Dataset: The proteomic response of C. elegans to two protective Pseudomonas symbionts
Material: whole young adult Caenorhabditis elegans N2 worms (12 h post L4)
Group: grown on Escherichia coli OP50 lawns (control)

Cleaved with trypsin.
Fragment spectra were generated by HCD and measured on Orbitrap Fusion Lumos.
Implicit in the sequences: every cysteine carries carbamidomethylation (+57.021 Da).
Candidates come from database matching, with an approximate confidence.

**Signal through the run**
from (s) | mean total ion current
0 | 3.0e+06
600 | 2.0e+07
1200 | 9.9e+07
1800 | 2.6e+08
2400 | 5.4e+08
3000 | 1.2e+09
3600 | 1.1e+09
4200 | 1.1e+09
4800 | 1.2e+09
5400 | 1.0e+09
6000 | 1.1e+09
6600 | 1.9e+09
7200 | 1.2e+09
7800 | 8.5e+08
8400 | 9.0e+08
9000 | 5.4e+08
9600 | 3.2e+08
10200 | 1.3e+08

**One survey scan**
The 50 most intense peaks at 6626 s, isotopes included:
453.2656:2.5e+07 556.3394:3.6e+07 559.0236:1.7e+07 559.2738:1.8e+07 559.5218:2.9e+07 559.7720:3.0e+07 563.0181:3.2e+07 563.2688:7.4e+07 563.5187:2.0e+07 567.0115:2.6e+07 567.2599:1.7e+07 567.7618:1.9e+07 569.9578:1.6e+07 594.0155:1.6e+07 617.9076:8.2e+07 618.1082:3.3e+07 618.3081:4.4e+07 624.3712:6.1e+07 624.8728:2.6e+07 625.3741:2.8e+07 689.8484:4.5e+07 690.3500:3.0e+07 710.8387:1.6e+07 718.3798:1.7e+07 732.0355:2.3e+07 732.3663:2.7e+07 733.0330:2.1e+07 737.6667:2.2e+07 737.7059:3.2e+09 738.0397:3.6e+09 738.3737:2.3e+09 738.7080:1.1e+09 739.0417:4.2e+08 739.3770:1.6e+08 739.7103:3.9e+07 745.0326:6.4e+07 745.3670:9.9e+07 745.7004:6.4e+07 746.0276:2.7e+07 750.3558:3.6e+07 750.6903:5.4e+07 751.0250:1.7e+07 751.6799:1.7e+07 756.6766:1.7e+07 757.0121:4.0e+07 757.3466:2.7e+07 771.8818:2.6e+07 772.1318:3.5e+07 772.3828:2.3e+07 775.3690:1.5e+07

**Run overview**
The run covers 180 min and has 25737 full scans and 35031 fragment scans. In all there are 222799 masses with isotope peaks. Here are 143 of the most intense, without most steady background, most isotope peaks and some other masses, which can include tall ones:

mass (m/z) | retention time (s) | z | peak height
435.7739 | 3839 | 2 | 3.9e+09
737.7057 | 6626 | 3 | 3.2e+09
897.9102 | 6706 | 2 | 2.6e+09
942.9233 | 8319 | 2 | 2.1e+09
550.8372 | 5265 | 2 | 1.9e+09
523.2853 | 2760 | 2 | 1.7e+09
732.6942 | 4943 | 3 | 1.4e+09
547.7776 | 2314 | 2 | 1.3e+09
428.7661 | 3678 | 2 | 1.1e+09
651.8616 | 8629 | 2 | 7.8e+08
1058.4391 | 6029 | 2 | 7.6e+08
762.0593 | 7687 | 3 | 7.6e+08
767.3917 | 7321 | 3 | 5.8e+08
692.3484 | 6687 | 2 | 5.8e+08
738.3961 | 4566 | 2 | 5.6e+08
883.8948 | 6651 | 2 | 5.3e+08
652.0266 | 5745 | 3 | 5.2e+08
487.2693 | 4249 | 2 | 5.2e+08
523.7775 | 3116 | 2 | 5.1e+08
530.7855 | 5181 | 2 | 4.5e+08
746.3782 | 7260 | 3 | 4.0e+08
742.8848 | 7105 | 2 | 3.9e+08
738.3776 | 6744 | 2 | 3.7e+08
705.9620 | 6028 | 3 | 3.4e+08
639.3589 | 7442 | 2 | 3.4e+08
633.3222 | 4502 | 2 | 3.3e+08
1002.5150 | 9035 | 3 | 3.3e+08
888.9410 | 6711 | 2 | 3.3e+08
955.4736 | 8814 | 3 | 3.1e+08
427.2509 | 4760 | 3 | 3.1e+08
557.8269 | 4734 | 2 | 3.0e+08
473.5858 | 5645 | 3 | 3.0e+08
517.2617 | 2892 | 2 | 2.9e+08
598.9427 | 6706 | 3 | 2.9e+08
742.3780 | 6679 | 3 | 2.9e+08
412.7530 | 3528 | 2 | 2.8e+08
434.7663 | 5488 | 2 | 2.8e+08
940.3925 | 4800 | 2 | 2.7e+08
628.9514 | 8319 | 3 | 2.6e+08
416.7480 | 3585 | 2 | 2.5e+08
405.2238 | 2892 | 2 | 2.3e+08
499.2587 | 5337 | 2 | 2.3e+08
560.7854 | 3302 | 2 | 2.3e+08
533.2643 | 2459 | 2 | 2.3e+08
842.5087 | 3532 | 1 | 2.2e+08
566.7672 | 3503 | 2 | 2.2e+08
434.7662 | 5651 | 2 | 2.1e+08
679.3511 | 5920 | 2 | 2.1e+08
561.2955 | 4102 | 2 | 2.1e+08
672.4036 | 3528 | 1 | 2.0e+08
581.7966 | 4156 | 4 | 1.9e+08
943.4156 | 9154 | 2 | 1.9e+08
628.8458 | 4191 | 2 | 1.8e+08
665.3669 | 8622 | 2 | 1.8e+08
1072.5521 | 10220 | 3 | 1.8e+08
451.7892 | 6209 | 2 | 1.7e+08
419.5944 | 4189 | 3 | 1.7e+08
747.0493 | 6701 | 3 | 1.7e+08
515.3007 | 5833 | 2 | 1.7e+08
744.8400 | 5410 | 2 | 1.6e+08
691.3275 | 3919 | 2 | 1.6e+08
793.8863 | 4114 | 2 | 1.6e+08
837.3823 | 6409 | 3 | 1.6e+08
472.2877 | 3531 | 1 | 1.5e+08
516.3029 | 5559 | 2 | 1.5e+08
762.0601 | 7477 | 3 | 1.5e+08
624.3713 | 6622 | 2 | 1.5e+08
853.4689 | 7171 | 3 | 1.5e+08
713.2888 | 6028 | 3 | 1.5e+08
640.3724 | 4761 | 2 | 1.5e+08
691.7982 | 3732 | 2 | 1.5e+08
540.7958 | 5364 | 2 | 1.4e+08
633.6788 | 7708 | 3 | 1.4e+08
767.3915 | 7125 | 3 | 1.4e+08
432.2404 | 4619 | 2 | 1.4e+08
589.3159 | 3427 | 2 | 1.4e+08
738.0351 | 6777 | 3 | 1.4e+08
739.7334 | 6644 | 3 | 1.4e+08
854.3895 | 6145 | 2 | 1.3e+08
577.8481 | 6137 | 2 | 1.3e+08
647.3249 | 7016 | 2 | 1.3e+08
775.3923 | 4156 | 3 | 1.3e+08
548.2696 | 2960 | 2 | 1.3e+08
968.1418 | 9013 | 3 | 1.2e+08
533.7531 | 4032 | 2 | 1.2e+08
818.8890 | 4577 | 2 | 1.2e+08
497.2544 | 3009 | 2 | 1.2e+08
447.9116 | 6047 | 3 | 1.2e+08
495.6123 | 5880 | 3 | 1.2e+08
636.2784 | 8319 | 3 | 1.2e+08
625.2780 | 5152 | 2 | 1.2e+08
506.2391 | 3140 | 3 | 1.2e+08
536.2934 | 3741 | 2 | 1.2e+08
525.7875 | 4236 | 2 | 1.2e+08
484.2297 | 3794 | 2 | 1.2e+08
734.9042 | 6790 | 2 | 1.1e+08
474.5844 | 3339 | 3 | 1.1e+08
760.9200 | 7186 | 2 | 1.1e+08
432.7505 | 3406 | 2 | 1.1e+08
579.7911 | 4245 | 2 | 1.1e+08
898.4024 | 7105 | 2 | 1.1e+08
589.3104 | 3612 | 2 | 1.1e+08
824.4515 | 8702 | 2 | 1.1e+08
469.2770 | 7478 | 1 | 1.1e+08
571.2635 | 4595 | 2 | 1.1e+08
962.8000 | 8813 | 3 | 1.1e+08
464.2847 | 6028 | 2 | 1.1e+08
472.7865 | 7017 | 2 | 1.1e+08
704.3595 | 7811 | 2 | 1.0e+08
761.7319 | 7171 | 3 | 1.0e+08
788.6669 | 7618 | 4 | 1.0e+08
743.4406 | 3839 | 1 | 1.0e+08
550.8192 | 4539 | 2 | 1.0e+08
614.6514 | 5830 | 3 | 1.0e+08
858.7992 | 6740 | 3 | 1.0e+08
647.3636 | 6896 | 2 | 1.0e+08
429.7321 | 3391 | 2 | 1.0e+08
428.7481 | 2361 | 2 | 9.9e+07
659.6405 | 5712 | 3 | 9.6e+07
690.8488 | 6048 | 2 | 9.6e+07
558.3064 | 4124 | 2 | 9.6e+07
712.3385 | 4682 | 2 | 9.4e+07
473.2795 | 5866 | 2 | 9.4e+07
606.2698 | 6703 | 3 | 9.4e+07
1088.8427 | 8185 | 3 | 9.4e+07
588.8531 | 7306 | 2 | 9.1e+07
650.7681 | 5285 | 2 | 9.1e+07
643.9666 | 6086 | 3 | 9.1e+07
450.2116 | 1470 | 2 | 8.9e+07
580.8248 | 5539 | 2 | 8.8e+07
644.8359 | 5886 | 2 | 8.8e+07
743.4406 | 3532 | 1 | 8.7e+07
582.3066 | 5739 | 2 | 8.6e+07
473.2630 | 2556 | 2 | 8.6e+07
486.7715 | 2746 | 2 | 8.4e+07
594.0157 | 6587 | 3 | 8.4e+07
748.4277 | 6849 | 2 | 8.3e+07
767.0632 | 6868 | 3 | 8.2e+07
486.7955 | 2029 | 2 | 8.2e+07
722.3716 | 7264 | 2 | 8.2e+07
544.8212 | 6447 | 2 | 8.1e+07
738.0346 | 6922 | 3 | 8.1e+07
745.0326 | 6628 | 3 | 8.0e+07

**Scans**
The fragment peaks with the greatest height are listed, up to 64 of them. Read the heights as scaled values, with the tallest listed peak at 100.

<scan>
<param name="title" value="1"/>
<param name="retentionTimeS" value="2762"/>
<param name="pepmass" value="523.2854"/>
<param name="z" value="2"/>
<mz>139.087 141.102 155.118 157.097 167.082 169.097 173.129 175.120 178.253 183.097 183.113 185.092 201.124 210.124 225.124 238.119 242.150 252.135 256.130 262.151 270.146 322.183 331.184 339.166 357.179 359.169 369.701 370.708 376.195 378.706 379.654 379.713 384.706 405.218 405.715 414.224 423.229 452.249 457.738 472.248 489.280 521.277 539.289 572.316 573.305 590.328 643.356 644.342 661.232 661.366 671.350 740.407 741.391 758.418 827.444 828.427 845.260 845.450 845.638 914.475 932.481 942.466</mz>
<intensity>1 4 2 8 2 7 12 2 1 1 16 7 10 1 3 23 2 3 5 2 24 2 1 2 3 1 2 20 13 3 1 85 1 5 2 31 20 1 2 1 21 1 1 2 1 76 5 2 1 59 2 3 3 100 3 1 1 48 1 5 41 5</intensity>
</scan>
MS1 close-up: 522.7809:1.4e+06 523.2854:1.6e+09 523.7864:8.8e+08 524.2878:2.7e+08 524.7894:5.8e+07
Labelled peaks:
- 175.120: y1 +R
- 262.151: y2 +S
- 376.195: y3 +N
- 489.280: y4 +L
- 590.328: y5 +T
- 661.366: y6 +A
- 331.184: y6^2
- 758.418: y7 +P
- 379.713: y7^2
- 845.450: y8 +S
- 423.229: y8^2
- 932.481: y9 +S
- 201.124: b2 +LS
- 359.169: y3-NH3
- 472.248: y4-NH3
- 572.316: y5-H2O
- 573.305: y5-NH3
- 643.356: y6-H2O
- 644.342: y6-NH3
- 322.183: y6-H2O^2
- 740.407: y7-H2O
- 741.391: y7-NH3
- 370.708: y7-H2O^2
- 827.444: y8-H2O
- 828.427: y8-NH3
- 414.224: y8-H2O^2
- 914.475: y9-H2O
- 457.738: y9-H2O^2
- 183.113: b2-H2O
- 270.146: b3-H2O
- 539.289: b6-H2O
- 173.129: a2
- 141.102: internal PA-CO
- 157.097: internal SP-CO
- 167.082: internal SP-H2O
- 169.097: internal PA
- 185.092: internal SP
- 238.119: internal SPA-H2O
- 256.130: internal SPA
- 357.179: internal SPAT
Candidates, best first: {"LSSPATLNSR": "99%"}

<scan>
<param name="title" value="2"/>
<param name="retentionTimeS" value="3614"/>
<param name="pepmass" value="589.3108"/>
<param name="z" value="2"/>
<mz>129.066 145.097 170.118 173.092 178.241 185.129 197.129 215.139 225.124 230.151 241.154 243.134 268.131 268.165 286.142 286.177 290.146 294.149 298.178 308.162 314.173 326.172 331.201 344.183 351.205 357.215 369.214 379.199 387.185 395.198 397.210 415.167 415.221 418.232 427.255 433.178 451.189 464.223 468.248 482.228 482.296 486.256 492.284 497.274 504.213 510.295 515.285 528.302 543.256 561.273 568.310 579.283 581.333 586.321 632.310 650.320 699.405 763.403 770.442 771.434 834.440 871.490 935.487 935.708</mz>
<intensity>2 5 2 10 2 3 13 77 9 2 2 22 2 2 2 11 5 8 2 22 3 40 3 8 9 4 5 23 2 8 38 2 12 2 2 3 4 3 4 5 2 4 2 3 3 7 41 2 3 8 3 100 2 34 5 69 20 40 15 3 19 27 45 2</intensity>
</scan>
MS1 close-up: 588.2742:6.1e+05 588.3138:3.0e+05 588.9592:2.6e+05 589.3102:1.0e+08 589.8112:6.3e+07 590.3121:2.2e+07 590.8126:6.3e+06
Labelled peaks:
- 294.149: y2 +M(+15.99)K
- 395.198: y3 +T
- 482.228: y4 +S
- 579.283: y5 +P
- 290.146: y5^2
- 650.320: y6 +A
- 763.403: y7 +L
- 834.440: y8 +A
- 935.487: y9 +T
- 468.248: y9^2
- 243.134: b2 +EI
- 344.183: b3 +T
- 415.221: b4 +A
- 528.302: b5 +L
- 230.151: y2-CH4SO
- 331.201: y3-CH4SO
- 418.232: y4-CH4SO
- 464.223: y4-H2O
- 515.285: y5-CH4SO
- 561.273: y5-H2O
- 586.321: y6-CH4SO
- 632.310: y6-H2O
- 699.405: y7-CH4SO
- 770.442: y8-CH4SO
- 871.490: y9-CH4SO
- 225.124: b2-H2O
- 326.172: b3-H2O
- 397.210: b4-H2O
- 510.295: b5-H2O
- 581.333: b6-H2O
- 215.139: a2
- 145.097: internal TA-CO
- 173.092: internal TA
- 185.129: internal AL
- 268.131: internal PST-H2O
- 268.165: internal ITA-H2O
- 286.142: internal PST
- 286.177: internal ITA
- 357.215: internal TALA
- 369.214: internal LAPS
- 433.178: internal PSTM(+15.99)
Candidates, best first: {"EITALAPSTM(+15.99)K": "99%"}

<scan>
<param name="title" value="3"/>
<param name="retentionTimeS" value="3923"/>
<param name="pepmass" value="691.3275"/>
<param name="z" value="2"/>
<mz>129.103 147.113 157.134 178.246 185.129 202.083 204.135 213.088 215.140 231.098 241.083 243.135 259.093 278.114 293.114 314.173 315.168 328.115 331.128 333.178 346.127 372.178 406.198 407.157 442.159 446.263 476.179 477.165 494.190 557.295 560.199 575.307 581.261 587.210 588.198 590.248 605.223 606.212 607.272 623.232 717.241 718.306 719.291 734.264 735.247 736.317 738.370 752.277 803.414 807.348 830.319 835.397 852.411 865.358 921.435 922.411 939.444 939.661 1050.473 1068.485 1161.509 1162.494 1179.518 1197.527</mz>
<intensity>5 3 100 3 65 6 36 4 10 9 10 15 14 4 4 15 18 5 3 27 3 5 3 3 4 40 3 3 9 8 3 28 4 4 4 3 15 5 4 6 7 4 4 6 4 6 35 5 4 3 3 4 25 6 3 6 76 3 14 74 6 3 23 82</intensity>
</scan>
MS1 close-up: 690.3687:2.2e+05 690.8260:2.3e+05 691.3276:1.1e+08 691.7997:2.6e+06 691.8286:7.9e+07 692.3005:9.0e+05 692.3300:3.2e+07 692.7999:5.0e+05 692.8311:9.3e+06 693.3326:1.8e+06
Labelled peaks:
- 147.113: y1 +K
- 204.135: y2 +G
- 333.178: y3 +E
- 446.263: y4 +L
- 575.307: y5 +E
- 738.370: y6 +Y
- 852.411: y7 +N
- 939.444: y8 +S
- 1068.485: y9 +E
- 1197.527: y10 +E
- 185.129: b2 +AL
- 314.173: b3 +E
- 807.348: b7
- 129.103: y1-H2O
- 315.168: y3-H2O
- 557.295: y5-H2O
- 921.435: y8-H2O
- 922.411: y8-NH3
- 1050.473: y9-H2O
- 1179.518: y10-H2O
- 1161.509: b10-NH3
- 157.134: a2
- 202.083: internal SN
- 215.140: internal LE-CO
- 231.098: internal EE-CO
- 241.083: internal EE-H2O
- 243.135: internal LE
- 259.093: internal EE
- 278.114: internal NY
- 293.114: internal YE
- 328.115: internal EES-H2O
- 331.128: internal ESN
- 346.127: internal EES
- 372.178: internal LEE
- 406.198: internal YEL
- 407.157: internal NYE
- 494.190: internal ESNY
Candidates, best first: {"ALEESNYELEGK": "99%"}

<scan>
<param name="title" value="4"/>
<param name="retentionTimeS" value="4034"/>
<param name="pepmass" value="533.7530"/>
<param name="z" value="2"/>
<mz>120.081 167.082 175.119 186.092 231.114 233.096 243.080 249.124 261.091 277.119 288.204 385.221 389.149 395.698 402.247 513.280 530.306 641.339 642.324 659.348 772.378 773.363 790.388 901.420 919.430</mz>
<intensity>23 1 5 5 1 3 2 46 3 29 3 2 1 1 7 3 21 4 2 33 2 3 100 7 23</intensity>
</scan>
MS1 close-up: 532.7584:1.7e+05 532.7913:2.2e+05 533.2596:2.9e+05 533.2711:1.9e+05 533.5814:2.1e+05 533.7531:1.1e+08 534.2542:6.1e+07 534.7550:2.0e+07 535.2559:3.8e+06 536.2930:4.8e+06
Labelled peaks:
- 175.119: y1 +R
- 288.204: y2 +L
- 402.247: y3 +N
- 530.306: y4 +Q
- 659.348: y5 +E
- 790.388: y6 +M
- 395.698: y6^2
- 919.430: y7 +E
- 277.119: b2 +FE
- 385.221: y3-NH3
- 513.280: y4-NH3
- 641.339: y5-H2O
- 642.324: y5-NH3
- 772.378: y6-H2O
- 773.363: y6-NH3
- 901.420: y7-H2O
- 249.124: a2
- 233.096: internal EM-CO
- 243.080: internal EM-H2O
- 261.091: internal EM
- 389.149: internal MEQ
- 120.081: imm F
Candidates, best first: {"FEMEQNLR": "99%"}

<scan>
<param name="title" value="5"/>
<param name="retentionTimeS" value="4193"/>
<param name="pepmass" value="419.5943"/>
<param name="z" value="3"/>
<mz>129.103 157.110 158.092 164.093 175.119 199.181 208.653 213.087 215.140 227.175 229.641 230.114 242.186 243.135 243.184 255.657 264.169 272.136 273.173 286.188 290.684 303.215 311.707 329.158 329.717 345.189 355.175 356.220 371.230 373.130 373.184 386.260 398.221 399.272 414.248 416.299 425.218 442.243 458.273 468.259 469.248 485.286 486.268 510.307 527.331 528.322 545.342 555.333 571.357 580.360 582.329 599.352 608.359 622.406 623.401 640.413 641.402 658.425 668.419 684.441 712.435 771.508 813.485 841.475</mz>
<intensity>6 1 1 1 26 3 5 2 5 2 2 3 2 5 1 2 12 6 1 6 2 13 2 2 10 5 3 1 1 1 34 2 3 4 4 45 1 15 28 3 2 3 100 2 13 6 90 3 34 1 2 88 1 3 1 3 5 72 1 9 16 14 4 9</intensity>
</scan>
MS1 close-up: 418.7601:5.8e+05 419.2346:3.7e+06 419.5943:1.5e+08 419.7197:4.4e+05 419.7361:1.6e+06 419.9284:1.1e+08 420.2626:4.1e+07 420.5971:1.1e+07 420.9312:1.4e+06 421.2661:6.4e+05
Labelled peaks:
- 175.119: y1 +R
- 416.299: y3 +KI
- 208.653: y3^2
- 658.425: y5 +EI
- 329.717: y5^2
- 599.352: b5
- 841.475: b7 +EI
- 485.286: b8^2 +K
- 157.110: y1-H2O
- 158.092: y1-NH3
- 399.272: y3-NH3
- 640.413: y5-H2O
- 641.402: y5-NH3
- 582.329: b5-NH3
- 571.357: a5
- 813.485: a7
- 371.230: internal EIK
- 486.268: internal SLER
- 527.331: internal REIK
Candidates, best first: {"ISLEREIKIR": "80%", "ISLERIEKIR": "10%"}
Two adjacent residues could be the other way round.

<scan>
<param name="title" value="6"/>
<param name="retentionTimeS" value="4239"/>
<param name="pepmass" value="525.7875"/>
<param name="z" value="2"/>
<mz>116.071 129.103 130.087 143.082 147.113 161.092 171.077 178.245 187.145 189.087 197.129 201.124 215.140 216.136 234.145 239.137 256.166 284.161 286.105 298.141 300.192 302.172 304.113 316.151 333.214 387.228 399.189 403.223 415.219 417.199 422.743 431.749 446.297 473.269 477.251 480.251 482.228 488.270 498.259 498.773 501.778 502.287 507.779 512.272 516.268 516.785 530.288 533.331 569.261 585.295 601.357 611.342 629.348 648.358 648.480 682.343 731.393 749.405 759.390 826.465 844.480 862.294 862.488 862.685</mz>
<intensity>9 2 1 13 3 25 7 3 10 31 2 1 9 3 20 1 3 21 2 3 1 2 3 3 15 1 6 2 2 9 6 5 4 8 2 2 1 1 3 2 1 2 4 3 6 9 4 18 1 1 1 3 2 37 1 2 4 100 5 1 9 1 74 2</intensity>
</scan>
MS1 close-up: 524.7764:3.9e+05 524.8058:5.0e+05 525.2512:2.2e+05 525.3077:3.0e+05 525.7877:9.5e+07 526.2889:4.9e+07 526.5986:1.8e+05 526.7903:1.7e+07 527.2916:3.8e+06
Labelled peaks:
- 147.113: y1 +K
- 234.145: y2 +S
- 333.214: y3 +V
- 446.297: y4 +L
- 533.331: y5 +S
- 648.358: y6 +D
- 749.405: y7 +T
- 862.488: y8 +L
- 431.749: y8^2
- 189.087: b2 +ST
- 302.172: b3 +L
- 403.223: b4 +T
- 129.103: y1-H2O
- 130.087: y1-NH3
- 216.136: y2-H2O
- 731.393: y7-H2O
- 844.480: y8-H2O
- 422.743: y8-H2O^2
- 473.269: y9-H2O^2
- 171.077: b2-H2O
- 284.161: b3-H2O
- 161.092: a2
- 516.785: parent-H2O^2
- 187.145: internal TL-CO
- 197.129: internal TL-H2O
- 201.124: internal SL
- 215.140: internal TL
- 286.105: internal TDS-H2O
- 298.141: internal DSL-H2O
- 300.192: internal SLV
- 304.113: internal TDS
- 316.151: internal DSL
- 387.228: internal SLVS
- 415.219: internal DSLV
- 417.199: internal LTDS
Candidates, best first: {"STLTDSLVSK": "99%"}

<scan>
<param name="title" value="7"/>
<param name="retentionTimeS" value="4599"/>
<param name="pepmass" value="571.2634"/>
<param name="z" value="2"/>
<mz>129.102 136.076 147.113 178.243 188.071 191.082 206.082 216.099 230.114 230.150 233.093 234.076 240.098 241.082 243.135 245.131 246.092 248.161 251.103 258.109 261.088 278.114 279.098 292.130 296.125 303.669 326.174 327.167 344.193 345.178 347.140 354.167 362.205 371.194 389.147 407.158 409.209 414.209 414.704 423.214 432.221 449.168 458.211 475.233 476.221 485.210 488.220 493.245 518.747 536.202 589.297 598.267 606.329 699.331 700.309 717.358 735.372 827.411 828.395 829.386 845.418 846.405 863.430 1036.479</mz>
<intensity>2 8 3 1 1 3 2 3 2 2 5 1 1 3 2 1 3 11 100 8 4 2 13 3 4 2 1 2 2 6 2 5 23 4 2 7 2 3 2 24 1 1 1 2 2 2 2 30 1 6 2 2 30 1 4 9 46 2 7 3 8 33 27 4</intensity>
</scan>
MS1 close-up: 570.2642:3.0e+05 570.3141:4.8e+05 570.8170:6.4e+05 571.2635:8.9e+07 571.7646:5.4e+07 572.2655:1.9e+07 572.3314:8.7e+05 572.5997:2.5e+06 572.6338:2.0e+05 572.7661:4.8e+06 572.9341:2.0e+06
Labelled peaks:
- 147.113: y1 +K
- 248.161: y2 +T
- 362.205: y3 +N
- 493.245: y4 +M
- 606.329: y5 +L
- 303.669: y5^2
- 735.372: y6 +E
- 863.430: y7 +Q
- 432.221: y7^2
- 279.098: b2 +DY
- 407.158: b3 +Q
- 536.202: b4 +E
- 129.102: y1-H2O
- 230.150: y2-H2O
- 344.193: y3-H2O
- 345.178: y3-NH3
- 475.233: y4-H2O
- 476.221: y4-NH3
- 589.297: y5-NH3
- 717.358: y6-H2O
- 845.418: y7-H2O
- 846.405: y7-NH3
- 423.214: y7-H2O^2
- 261.088: b2-H2O
- 389.147: b3-H2O
- 251.103: a2
- 216.099: internal NT
- 230.114: internal QE-CO
- 240.098: internal QE-H2O
- 243.135: internal EL
- 245.131: internal LM
- 246.092: internal MN
- 258.109: internal QE
- 292.130: internal YQ
- 347.140: internal MNT
- 371.194: internal QEL
- 488.220: internal ELMN
- 136.076: imm Y
Candidates, best first: {"DYQELMNTK": "99%"}

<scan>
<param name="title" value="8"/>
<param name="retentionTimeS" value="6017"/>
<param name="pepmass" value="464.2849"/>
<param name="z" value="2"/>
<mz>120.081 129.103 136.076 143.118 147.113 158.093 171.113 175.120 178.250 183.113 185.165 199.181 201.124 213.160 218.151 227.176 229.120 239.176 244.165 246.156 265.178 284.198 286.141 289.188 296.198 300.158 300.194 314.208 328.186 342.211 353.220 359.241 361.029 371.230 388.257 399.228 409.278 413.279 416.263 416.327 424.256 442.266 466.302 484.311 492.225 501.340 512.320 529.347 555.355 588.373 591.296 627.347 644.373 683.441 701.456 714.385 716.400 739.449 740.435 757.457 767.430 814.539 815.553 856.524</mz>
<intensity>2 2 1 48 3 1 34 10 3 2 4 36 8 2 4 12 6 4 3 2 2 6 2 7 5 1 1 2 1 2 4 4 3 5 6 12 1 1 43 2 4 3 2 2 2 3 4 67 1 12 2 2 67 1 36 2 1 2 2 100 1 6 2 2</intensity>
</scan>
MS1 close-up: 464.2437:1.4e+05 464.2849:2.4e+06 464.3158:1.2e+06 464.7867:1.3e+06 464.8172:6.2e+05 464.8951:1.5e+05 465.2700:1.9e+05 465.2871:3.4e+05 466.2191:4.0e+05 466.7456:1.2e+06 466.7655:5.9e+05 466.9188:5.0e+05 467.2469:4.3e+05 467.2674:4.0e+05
Labelled peaks:
- 175.120: y1 +R
- 246.156: y2 +A
- 359.241: y3 +L
- 416.263: y4 +G
- 529.347: y5 +I
- 265.178: y5^2
- 644.373: y6 +D
- 757.457: y7 +L
- 856.524: y8 +V
- 171.113: b2 +AV
- 284.198: b3 +L
- 399.228: b4 +D
- 158.093: y1-NH3
- 342.211: y3-NH3
- 512.320: y5-NH3
- 627.347: y6-NH3
- 739.449: y7-H2O
- 740.435: y7-NH3
- 143.118: a2
- 371.230: a4
- 185.165: internal VL-CO
- 201.124: internal LD-CO
- 213.160: internal VL
- 229.120: internal LD
- 286.141: internal DIG
- 328.186: internal VLD
Candidates, best first: {"AVLDIGLAR": "99%"}

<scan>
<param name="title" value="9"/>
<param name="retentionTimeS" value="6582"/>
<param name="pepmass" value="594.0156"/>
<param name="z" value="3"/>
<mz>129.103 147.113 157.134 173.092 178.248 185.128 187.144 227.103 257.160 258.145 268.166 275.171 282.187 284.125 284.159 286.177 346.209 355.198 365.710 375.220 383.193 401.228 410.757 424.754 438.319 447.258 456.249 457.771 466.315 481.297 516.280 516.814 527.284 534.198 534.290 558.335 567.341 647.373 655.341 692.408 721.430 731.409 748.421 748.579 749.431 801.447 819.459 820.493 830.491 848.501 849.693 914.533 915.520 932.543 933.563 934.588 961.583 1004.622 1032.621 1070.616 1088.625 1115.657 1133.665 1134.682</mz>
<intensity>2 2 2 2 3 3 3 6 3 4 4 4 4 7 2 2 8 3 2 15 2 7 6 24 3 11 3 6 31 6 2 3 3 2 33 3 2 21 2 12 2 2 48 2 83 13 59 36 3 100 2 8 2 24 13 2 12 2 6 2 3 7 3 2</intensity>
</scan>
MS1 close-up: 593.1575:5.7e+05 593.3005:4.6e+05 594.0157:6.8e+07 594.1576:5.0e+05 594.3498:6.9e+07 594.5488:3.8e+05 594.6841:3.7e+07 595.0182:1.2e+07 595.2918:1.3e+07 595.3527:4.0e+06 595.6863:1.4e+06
Labelled peaks:
- 147.113: y1 +K
- 275.171: y2 +Q
- 346.209: y3 +A
- 447.258: y4 +T
- 534.290: y5 +S
- 647.373: y6 +I
- 748.421: y7 +T
- 819.459: y8 +A
- 932.543: y9 +I
- 1088.625: y11 +GV
- 466.315: b4
- 282.187: b5^2 +P
- 692.408: b6 +E
- 749.431: b7 +G
- 375.220: b7^2
- 848.501: b8 +V
- 424.754: b8^2
- 961.583: b9 +I
- 481.297: b9^2
- 1032.621: b10 +A
- 516.814: b10^2
- 1133.665: b11 +T
- 567.341: b11^2
- 129.103: y1-H2O
- 257.160: y2-H2O
- 258.145: y2-NH3
- 516.280: y5-H2O
- 365.710: y7-H2O^2
- 801.447: y8-H2O
- 401.228: y8-H2O^2
- 914.533: y9-H2O
- 915.520: y9-NH3
- 457.771: y9-H2O^2
- 1070.616: y11-H2O
- 830.491: b8-H2O
- 1115.657: b11-H2O
- 558.335: b11-H2O^2
- 438.319: a4
- 1004.622: a10
- 157.134: internal IA-CO
- 173.092: internal AT
- 185.128: internal IA
- 227.103: internal PE
- 268.166: internal IAT-H2O
- 284.125: internal PEG
- 286.177: internal IAT
- 383.193: internal PEGV
Candidates, best first: {"RVPLPEGVIATISTAQK": "99%"}

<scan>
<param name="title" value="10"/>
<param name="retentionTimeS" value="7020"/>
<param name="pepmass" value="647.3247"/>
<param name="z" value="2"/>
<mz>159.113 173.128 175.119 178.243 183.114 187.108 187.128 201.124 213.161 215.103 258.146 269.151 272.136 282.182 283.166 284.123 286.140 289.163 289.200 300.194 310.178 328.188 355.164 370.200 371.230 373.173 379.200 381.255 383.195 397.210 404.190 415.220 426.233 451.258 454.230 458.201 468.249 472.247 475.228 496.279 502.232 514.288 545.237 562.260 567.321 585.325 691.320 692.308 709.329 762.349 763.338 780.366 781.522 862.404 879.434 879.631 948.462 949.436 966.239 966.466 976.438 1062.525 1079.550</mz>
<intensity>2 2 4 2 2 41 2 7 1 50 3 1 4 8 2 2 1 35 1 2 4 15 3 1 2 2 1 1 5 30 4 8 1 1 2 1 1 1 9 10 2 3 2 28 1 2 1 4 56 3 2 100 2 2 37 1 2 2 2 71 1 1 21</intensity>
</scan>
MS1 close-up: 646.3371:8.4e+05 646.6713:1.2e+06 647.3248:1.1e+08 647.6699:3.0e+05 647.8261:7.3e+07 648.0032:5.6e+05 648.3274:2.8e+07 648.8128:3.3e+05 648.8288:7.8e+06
Labelled peaks:
- 175.119: y1 +R
- 289.163: y2 +N
- 404.190: y3 +D
- 475.228: y4 +A
- 562.260: y5 +S
- 709.329: y6 +F
- 355.164: y6^2
- 780.366: y7 +A
- 879.434: y8 +V
- 966.466: y9 +S
- 1079.550: y10 +L
- 215.103: b2 +DV
- 328.188: b3 +L
- 415.220: b4 +S
- 514.288: b5 +V
- 585.325: b6 +A
- 272.136: y2-NH3
- 458.201: y4-NH3
- 545.237: y5-NH3
- 691.320: y6-H2O
- 692.308: y6-NH3
- 762.349: y7-H2O
- 763.338: y7-NH3
- 862.404: y8-NH3
- 948.462: y9-H2O
- 949.436: y9-NH3
- 1062.525: y10-NH3
- 310.178: b3-H2O
- 397.210: b4-H2O
- 496.279: b5-H2O
- 187.108: a2
- 300.194: a3
- 173.128: internal LS-CO
- 183.114: internal LS-H2O
- 201.124: internal LS
- 213.161: internal VL
- 258.146: internal SVA
- 371.230: internal LSVA
Candidates, best first: {"DVLSVAFSADNR": "99%"}

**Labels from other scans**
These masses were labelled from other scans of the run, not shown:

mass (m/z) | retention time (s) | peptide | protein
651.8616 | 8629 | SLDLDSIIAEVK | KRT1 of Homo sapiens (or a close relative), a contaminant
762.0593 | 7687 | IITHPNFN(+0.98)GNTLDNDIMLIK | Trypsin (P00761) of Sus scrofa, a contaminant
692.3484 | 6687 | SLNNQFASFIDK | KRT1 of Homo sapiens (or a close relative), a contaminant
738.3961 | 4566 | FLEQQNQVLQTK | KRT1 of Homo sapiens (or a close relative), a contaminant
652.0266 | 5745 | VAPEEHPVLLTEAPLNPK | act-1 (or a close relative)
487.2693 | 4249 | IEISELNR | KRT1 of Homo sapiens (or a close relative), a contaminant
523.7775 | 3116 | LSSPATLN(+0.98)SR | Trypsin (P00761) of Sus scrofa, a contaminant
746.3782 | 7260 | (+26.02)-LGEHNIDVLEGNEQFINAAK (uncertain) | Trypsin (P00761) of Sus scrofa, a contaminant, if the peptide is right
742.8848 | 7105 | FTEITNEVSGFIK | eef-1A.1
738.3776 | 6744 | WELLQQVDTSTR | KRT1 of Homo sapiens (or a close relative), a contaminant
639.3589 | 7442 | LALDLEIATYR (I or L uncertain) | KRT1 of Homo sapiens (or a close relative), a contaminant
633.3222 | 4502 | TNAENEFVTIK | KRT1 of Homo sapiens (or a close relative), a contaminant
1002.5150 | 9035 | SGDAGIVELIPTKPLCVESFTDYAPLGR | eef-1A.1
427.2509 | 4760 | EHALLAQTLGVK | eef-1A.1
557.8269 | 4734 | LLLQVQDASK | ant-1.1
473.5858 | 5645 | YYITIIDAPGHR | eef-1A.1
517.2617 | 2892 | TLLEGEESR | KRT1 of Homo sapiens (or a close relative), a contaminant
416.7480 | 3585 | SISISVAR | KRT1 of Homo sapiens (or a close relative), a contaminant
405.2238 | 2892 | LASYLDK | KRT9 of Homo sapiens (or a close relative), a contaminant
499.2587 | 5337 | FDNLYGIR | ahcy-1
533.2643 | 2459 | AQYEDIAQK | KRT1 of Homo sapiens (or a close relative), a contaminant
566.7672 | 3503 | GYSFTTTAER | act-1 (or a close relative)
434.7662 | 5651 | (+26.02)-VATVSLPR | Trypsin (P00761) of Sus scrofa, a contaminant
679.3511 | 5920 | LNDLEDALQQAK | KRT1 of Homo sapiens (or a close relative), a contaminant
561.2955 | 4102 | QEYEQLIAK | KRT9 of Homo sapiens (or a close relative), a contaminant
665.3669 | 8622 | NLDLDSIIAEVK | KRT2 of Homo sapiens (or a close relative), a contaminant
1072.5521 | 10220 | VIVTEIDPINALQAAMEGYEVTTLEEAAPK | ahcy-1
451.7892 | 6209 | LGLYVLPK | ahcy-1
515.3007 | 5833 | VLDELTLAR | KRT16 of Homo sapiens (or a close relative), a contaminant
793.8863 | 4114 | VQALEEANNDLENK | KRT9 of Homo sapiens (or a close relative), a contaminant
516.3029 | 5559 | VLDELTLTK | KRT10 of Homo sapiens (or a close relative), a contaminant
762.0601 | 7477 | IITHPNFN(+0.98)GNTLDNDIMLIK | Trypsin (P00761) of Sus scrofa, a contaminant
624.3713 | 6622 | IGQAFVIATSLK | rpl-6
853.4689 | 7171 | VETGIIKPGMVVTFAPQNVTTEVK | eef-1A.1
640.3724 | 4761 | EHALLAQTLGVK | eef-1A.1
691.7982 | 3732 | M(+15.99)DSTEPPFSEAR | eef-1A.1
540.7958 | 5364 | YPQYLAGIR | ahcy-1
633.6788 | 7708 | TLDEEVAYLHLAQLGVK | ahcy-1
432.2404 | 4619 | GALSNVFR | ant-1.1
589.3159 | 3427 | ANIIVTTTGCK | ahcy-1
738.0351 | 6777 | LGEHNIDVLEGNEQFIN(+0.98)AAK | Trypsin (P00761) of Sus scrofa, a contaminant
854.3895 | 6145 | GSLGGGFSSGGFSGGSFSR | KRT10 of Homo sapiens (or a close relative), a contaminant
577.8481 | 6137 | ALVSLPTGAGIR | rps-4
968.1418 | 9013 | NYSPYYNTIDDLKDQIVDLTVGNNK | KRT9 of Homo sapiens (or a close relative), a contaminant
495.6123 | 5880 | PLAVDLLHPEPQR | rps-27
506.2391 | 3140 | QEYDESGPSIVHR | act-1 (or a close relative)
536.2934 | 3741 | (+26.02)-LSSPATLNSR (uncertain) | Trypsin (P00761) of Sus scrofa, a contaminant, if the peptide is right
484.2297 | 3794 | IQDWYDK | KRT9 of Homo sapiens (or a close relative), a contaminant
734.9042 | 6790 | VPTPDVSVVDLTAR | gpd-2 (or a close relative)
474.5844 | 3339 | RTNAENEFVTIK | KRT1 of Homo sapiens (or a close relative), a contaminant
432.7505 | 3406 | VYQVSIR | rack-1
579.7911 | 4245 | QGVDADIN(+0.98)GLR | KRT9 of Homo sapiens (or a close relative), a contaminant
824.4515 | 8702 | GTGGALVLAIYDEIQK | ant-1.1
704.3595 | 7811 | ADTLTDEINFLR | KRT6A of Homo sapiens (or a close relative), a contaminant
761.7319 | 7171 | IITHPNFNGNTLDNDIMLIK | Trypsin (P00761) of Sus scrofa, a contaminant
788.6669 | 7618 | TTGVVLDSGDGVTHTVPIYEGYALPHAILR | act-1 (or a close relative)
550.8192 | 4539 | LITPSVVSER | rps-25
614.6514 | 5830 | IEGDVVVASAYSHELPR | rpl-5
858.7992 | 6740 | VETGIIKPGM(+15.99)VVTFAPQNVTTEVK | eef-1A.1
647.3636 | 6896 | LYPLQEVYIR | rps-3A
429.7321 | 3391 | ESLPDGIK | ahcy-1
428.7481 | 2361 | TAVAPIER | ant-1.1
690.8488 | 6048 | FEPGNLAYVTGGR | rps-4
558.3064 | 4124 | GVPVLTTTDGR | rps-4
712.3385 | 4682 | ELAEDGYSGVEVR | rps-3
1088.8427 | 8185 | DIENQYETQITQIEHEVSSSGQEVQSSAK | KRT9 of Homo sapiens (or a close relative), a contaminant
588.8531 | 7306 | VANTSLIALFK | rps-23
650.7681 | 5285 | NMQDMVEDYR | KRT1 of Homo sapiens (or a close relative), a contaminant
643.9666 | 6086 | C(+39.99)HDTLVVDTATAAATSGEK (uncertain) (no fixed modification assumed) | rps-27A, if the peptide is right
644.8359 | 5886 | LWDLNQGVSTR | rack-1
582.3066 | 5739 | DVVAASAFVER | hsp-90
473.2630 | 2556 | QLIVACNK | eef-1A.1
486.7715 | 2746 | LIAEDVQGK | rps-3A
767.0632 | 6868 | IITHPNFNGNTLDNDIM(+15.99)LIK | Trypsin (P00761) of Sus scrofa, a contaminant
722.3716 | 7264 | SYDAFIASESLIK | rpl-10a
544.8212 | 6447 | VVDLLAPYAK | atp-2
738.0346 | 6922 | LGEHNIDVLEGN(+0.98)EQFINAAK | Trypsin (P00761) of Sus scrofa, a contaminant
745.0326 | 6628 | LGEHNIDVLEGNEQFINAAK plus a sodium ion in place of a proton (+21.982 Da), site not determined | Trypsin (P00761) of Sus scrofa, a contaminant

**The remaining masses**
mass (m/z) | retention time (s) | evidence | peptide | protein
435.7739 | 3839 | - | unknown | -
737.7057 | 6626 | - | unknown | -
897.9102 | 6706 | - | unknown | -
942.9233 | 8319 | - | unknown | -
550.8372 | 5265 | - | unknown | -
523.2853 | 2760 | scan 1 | LSSPATLNSR | Trypsin (P00761) of Sus scrofa, a contaminant
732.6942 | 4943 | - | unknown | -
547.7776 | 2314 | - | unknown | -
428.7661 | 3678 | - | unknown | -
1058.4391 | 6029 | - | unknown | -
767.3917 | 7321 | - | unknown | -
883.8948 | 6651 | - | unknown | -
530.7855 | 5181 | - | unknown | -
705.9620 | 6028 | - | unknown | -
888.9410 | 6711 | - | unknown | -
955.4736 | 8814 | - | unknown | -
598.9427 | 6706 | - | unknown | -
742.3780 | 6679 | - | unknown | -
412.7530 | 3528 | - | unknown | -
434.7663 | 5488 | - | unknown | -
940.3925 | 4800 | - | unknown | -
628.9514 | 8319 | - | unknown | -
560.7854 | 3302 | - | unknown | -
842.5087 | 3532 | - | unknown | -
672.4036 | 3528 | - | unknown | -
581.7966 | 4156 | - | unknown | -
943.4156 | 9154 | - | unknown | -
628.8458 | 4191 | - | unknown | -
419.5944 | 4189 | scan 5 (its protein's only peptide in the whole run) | ISLEREIKIR (uncertain) | mks-6, if the peptide is right (rests on one peptide)
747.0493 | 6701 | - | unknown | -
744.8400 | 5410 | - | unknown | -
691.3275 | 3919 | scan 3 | ALEESNYELEGK | KRT10 of Homo sapiens (or a close relative), a contaminant
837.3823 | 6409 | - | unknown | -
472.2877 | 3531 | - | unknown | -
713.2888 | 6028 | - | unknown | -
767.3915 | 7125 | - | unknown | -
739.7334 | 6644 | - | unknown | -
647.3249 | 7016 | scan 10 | DVLSVAFSADNR | rack-1
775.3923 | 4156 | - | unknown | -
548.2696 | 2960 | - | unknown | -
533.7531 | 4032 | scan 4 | FEMEQNLR | KRT9 of Homo sapiens (or a close relative), a contaminant
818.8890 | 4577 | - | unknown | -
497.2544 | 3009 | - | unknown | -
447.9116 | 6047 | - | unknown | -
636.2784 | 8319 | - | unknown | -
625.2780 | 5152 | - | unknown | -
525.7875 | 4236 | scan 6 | STLTDSLVSK | eef-2
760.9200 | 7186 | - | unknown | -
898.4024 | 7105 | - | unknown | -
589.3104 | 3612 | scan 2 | EITALAPSTM(+15.99)K | act-1 (or a close relative)
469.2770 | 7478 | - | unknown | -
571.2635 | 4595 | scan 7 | DYQELMNTK | KRT1 of Homo sapiens (or a close relative), a contaminant
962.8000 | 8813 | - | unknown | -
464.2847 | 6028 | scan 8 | AVLDIGLAR | rpl-5
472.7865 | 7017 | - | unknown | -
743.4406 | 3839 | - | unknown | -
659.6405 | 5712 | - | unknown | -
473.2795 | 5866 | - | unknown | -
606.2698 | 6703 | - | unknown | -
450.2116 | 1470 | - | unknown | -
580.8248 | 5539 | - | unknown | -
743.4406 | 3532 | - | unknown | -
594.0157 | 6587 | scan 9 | RVPLPEGVIATISTAQK | rpl-9
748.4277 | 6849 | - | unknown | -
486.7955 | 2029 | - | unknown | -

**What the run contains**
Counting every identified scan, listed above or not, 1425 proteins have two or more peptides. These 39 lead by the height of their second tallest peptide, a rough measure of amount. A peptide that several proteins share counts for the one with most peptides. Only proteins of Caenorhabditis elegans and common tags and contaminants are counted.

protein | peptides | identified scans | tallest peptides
Trypsin (P00761, Sus scrofa), a common contaminant | 19 | 117 | 5.5e+09 1.7e+09 7.6e+08
Keratin, type II cytoskeletal 1 (KRT1, P04264, Homo sapiens), a common contaminant | 68 | 254 | 7.8e+08 6.4e+08 5.8e+08
Elongation factor 1-alpha (eef-1A.1, P53013) | 34 | 122 | 7.6e+08 5.6e+08 3.9e+08
Adenosylhomocysteinase (ahcy-1, P27604) | 36 | 109 | 3.8e+08 3.0e+08 2.3e+08
Actin-1 (act-1, P0DM41) | 41 | 133 | 5.2e+08 2.2e+08 1.8e+08
Keratin, type I cytoskeletal 9 (KRT9, P35527, Homo sapiens), a common contaminant | 50 | 179 | 2.3e+08 2.1e+08 1.6e+08
Keratin, type I cytoskeletal 10 (KRT10, P13645, Homo sapiens), a common contaminant | 46 | 117 | 2.3e+08 1.6e+08 1.5e+08
Keratin, type I cytoskeletal 16 (KRT16, P08779, Homo sapiens), a common contaminant | 40 | 76 | 1.7e+08 1.4e+08 7.3e+07
ADP/ATP translocase (ant-1.1, O45865) | 21 | 63 | 3.0e+08 1.4e+08 1.1e+08
Elongation factor 2 (eef-2, P29691) | 53 | 129 | 1.2e+08 1.1e+08 7.5e+07
Small ribosomal subunit protein RACK1 (rack-1, Q21215) | 25 | 69 | 1.3e+08 1.1e+08 8.8e+07
Keratin, type II cytoskeletal 6A (KRT6A, P02538, Homo sapiens), a common contaminant | 34 | 67 | 1.0e+08 1.0e+08 6.8e+07
Large ribosomal subunit protein uL18 (rpl-5, P49405) | 19 | 51 | 1.1e+08 1.0e+08 7.0e+07
Small ribosomal subunit protein eS4 (rps-4, Q9N3X2) | 21 | 32 | 1.3e+08 9.6e+07 9.6e+07
Heat shock protein 90 (hsp-90, Q18688) | 56 | 103 | 1.1e+08 8.6e+07 7.3e+07
Small ribosomal subunit protein eS1 (rps-3A, P48154) | 25 | 45 | 1.0e+08 8.4e+07 5.5e+07
Large ribosomal subunit protein uL6 (rpl-9, Q95Y90) | 10 | 39 | 8.6e+07 8.4e+07 7.4e+07
ATP synthase subunit beta, mitochondrial (atp-2, P46561) | 30 | 90 | 1.3e+08 8.1e+07 7.3e+07
Heat shock protein hsp-1 (hsp-1, P09446) | 34 | 73 | 8.5e+07 7.4e+07 7.2e+07
Keratin, type II cytoskeletal 2 epidermal (KRT2, P35908, Homo sapiens), a common contaminant | 40 | 61 | 1.8e+08 7.1e+07 6.1e+07
Small ribosomal subunit protein uS3 (rps-3, P48152) | 19 | 48 | 9.4e+07 6.9e+07 5.6e+07
Large ribosomal subunit protein eL6 (rpl-6, P47991) | 11 | 25 | 1.5e+08 6.6e+07 4.8e+07
Large ribosomal subunit protein uL1 (rpl-10a, Q9N4I4) | 10 | 19 | 8.2e+07 6.3e+07 4.8e+07
Glyceraldehyde-3-phosphate dehydrogenase 2 (gpd-2, P17329) | 16 | 39 | 1.1e+08 6.2e+07 5.1e+07
Probable voltage-dependent anion-selective channel (vdac-1, Q21752) | 19 | 45 | 7.5e+07 6.0e+07 5.4e+07
Tubulin alpha-2 chain (tba-2, P34690) | 24 | 50 | 7.3e+07 5.7e+07 5.6e+07
Paramyosin (unc-15, P10567) | 63 | 125 | 5.9e+07 5.5e+07 5.1e+07
ATP synthase subunit alpha, mitochondrial (atp-1, Q9XXK1) | 30 | 58 | 7.4e+07 5.5e+07 5.5e+07
32 kDa beta-galactoside-binding lectin (lec-1, P36573) | 18 | 34 | 6.1e+07 5.5e+07 2.0e+07
Vitellogenin-6 (vit-6, P18948) | 96 | 161 | 5.3e+07 5.2e+07 4.1e+07
Probable arginine kinase F46H5.3 (F46H5.3, Q10454) | 19 | 39 | 5.7e+07 5.1e+07 2.9e+07
Myosin-4 (unc-54, P02566) | 131 | 227 | 7.1e+07 5.0e+07 4.5e+07
Large ribosomal subunit protein eL22 (rpl-22, P52819) | 6 | 8 | 6.8e+07 4.9e+07 2.2e+07
Large ribosomal subunit protein eL18 (rpl-18, O45946) | 8 | 15 | 5.3e+07 4.7e+07 3.9e+07
Small ribosomal subunit protein eS8 (rps-8, P48156) | 11 | 38 | 7.3e+07 4.6e+07 4.2e+07
Vitellogenin-2 (vit-2, P05690) | 99 | 174 | 4.9e+07 4.3e+07 4.2e+07
Large ribosomal subunit protein uL3 (rpl-3, P50880) | 23 | 41 | 4.8e+07 4.3e+07 3.8e+07
Large ribosomal subunit protein uL4 (rpl-4, O02056) | 26 | 45 | 4.3e+07 4.0e+07 3.6e+07
Small ribosomal subunit protein eS27 (rps-27, Q9TXP0) | 4 | 12 | 1.2e+08 4.0e+07 1.8e+07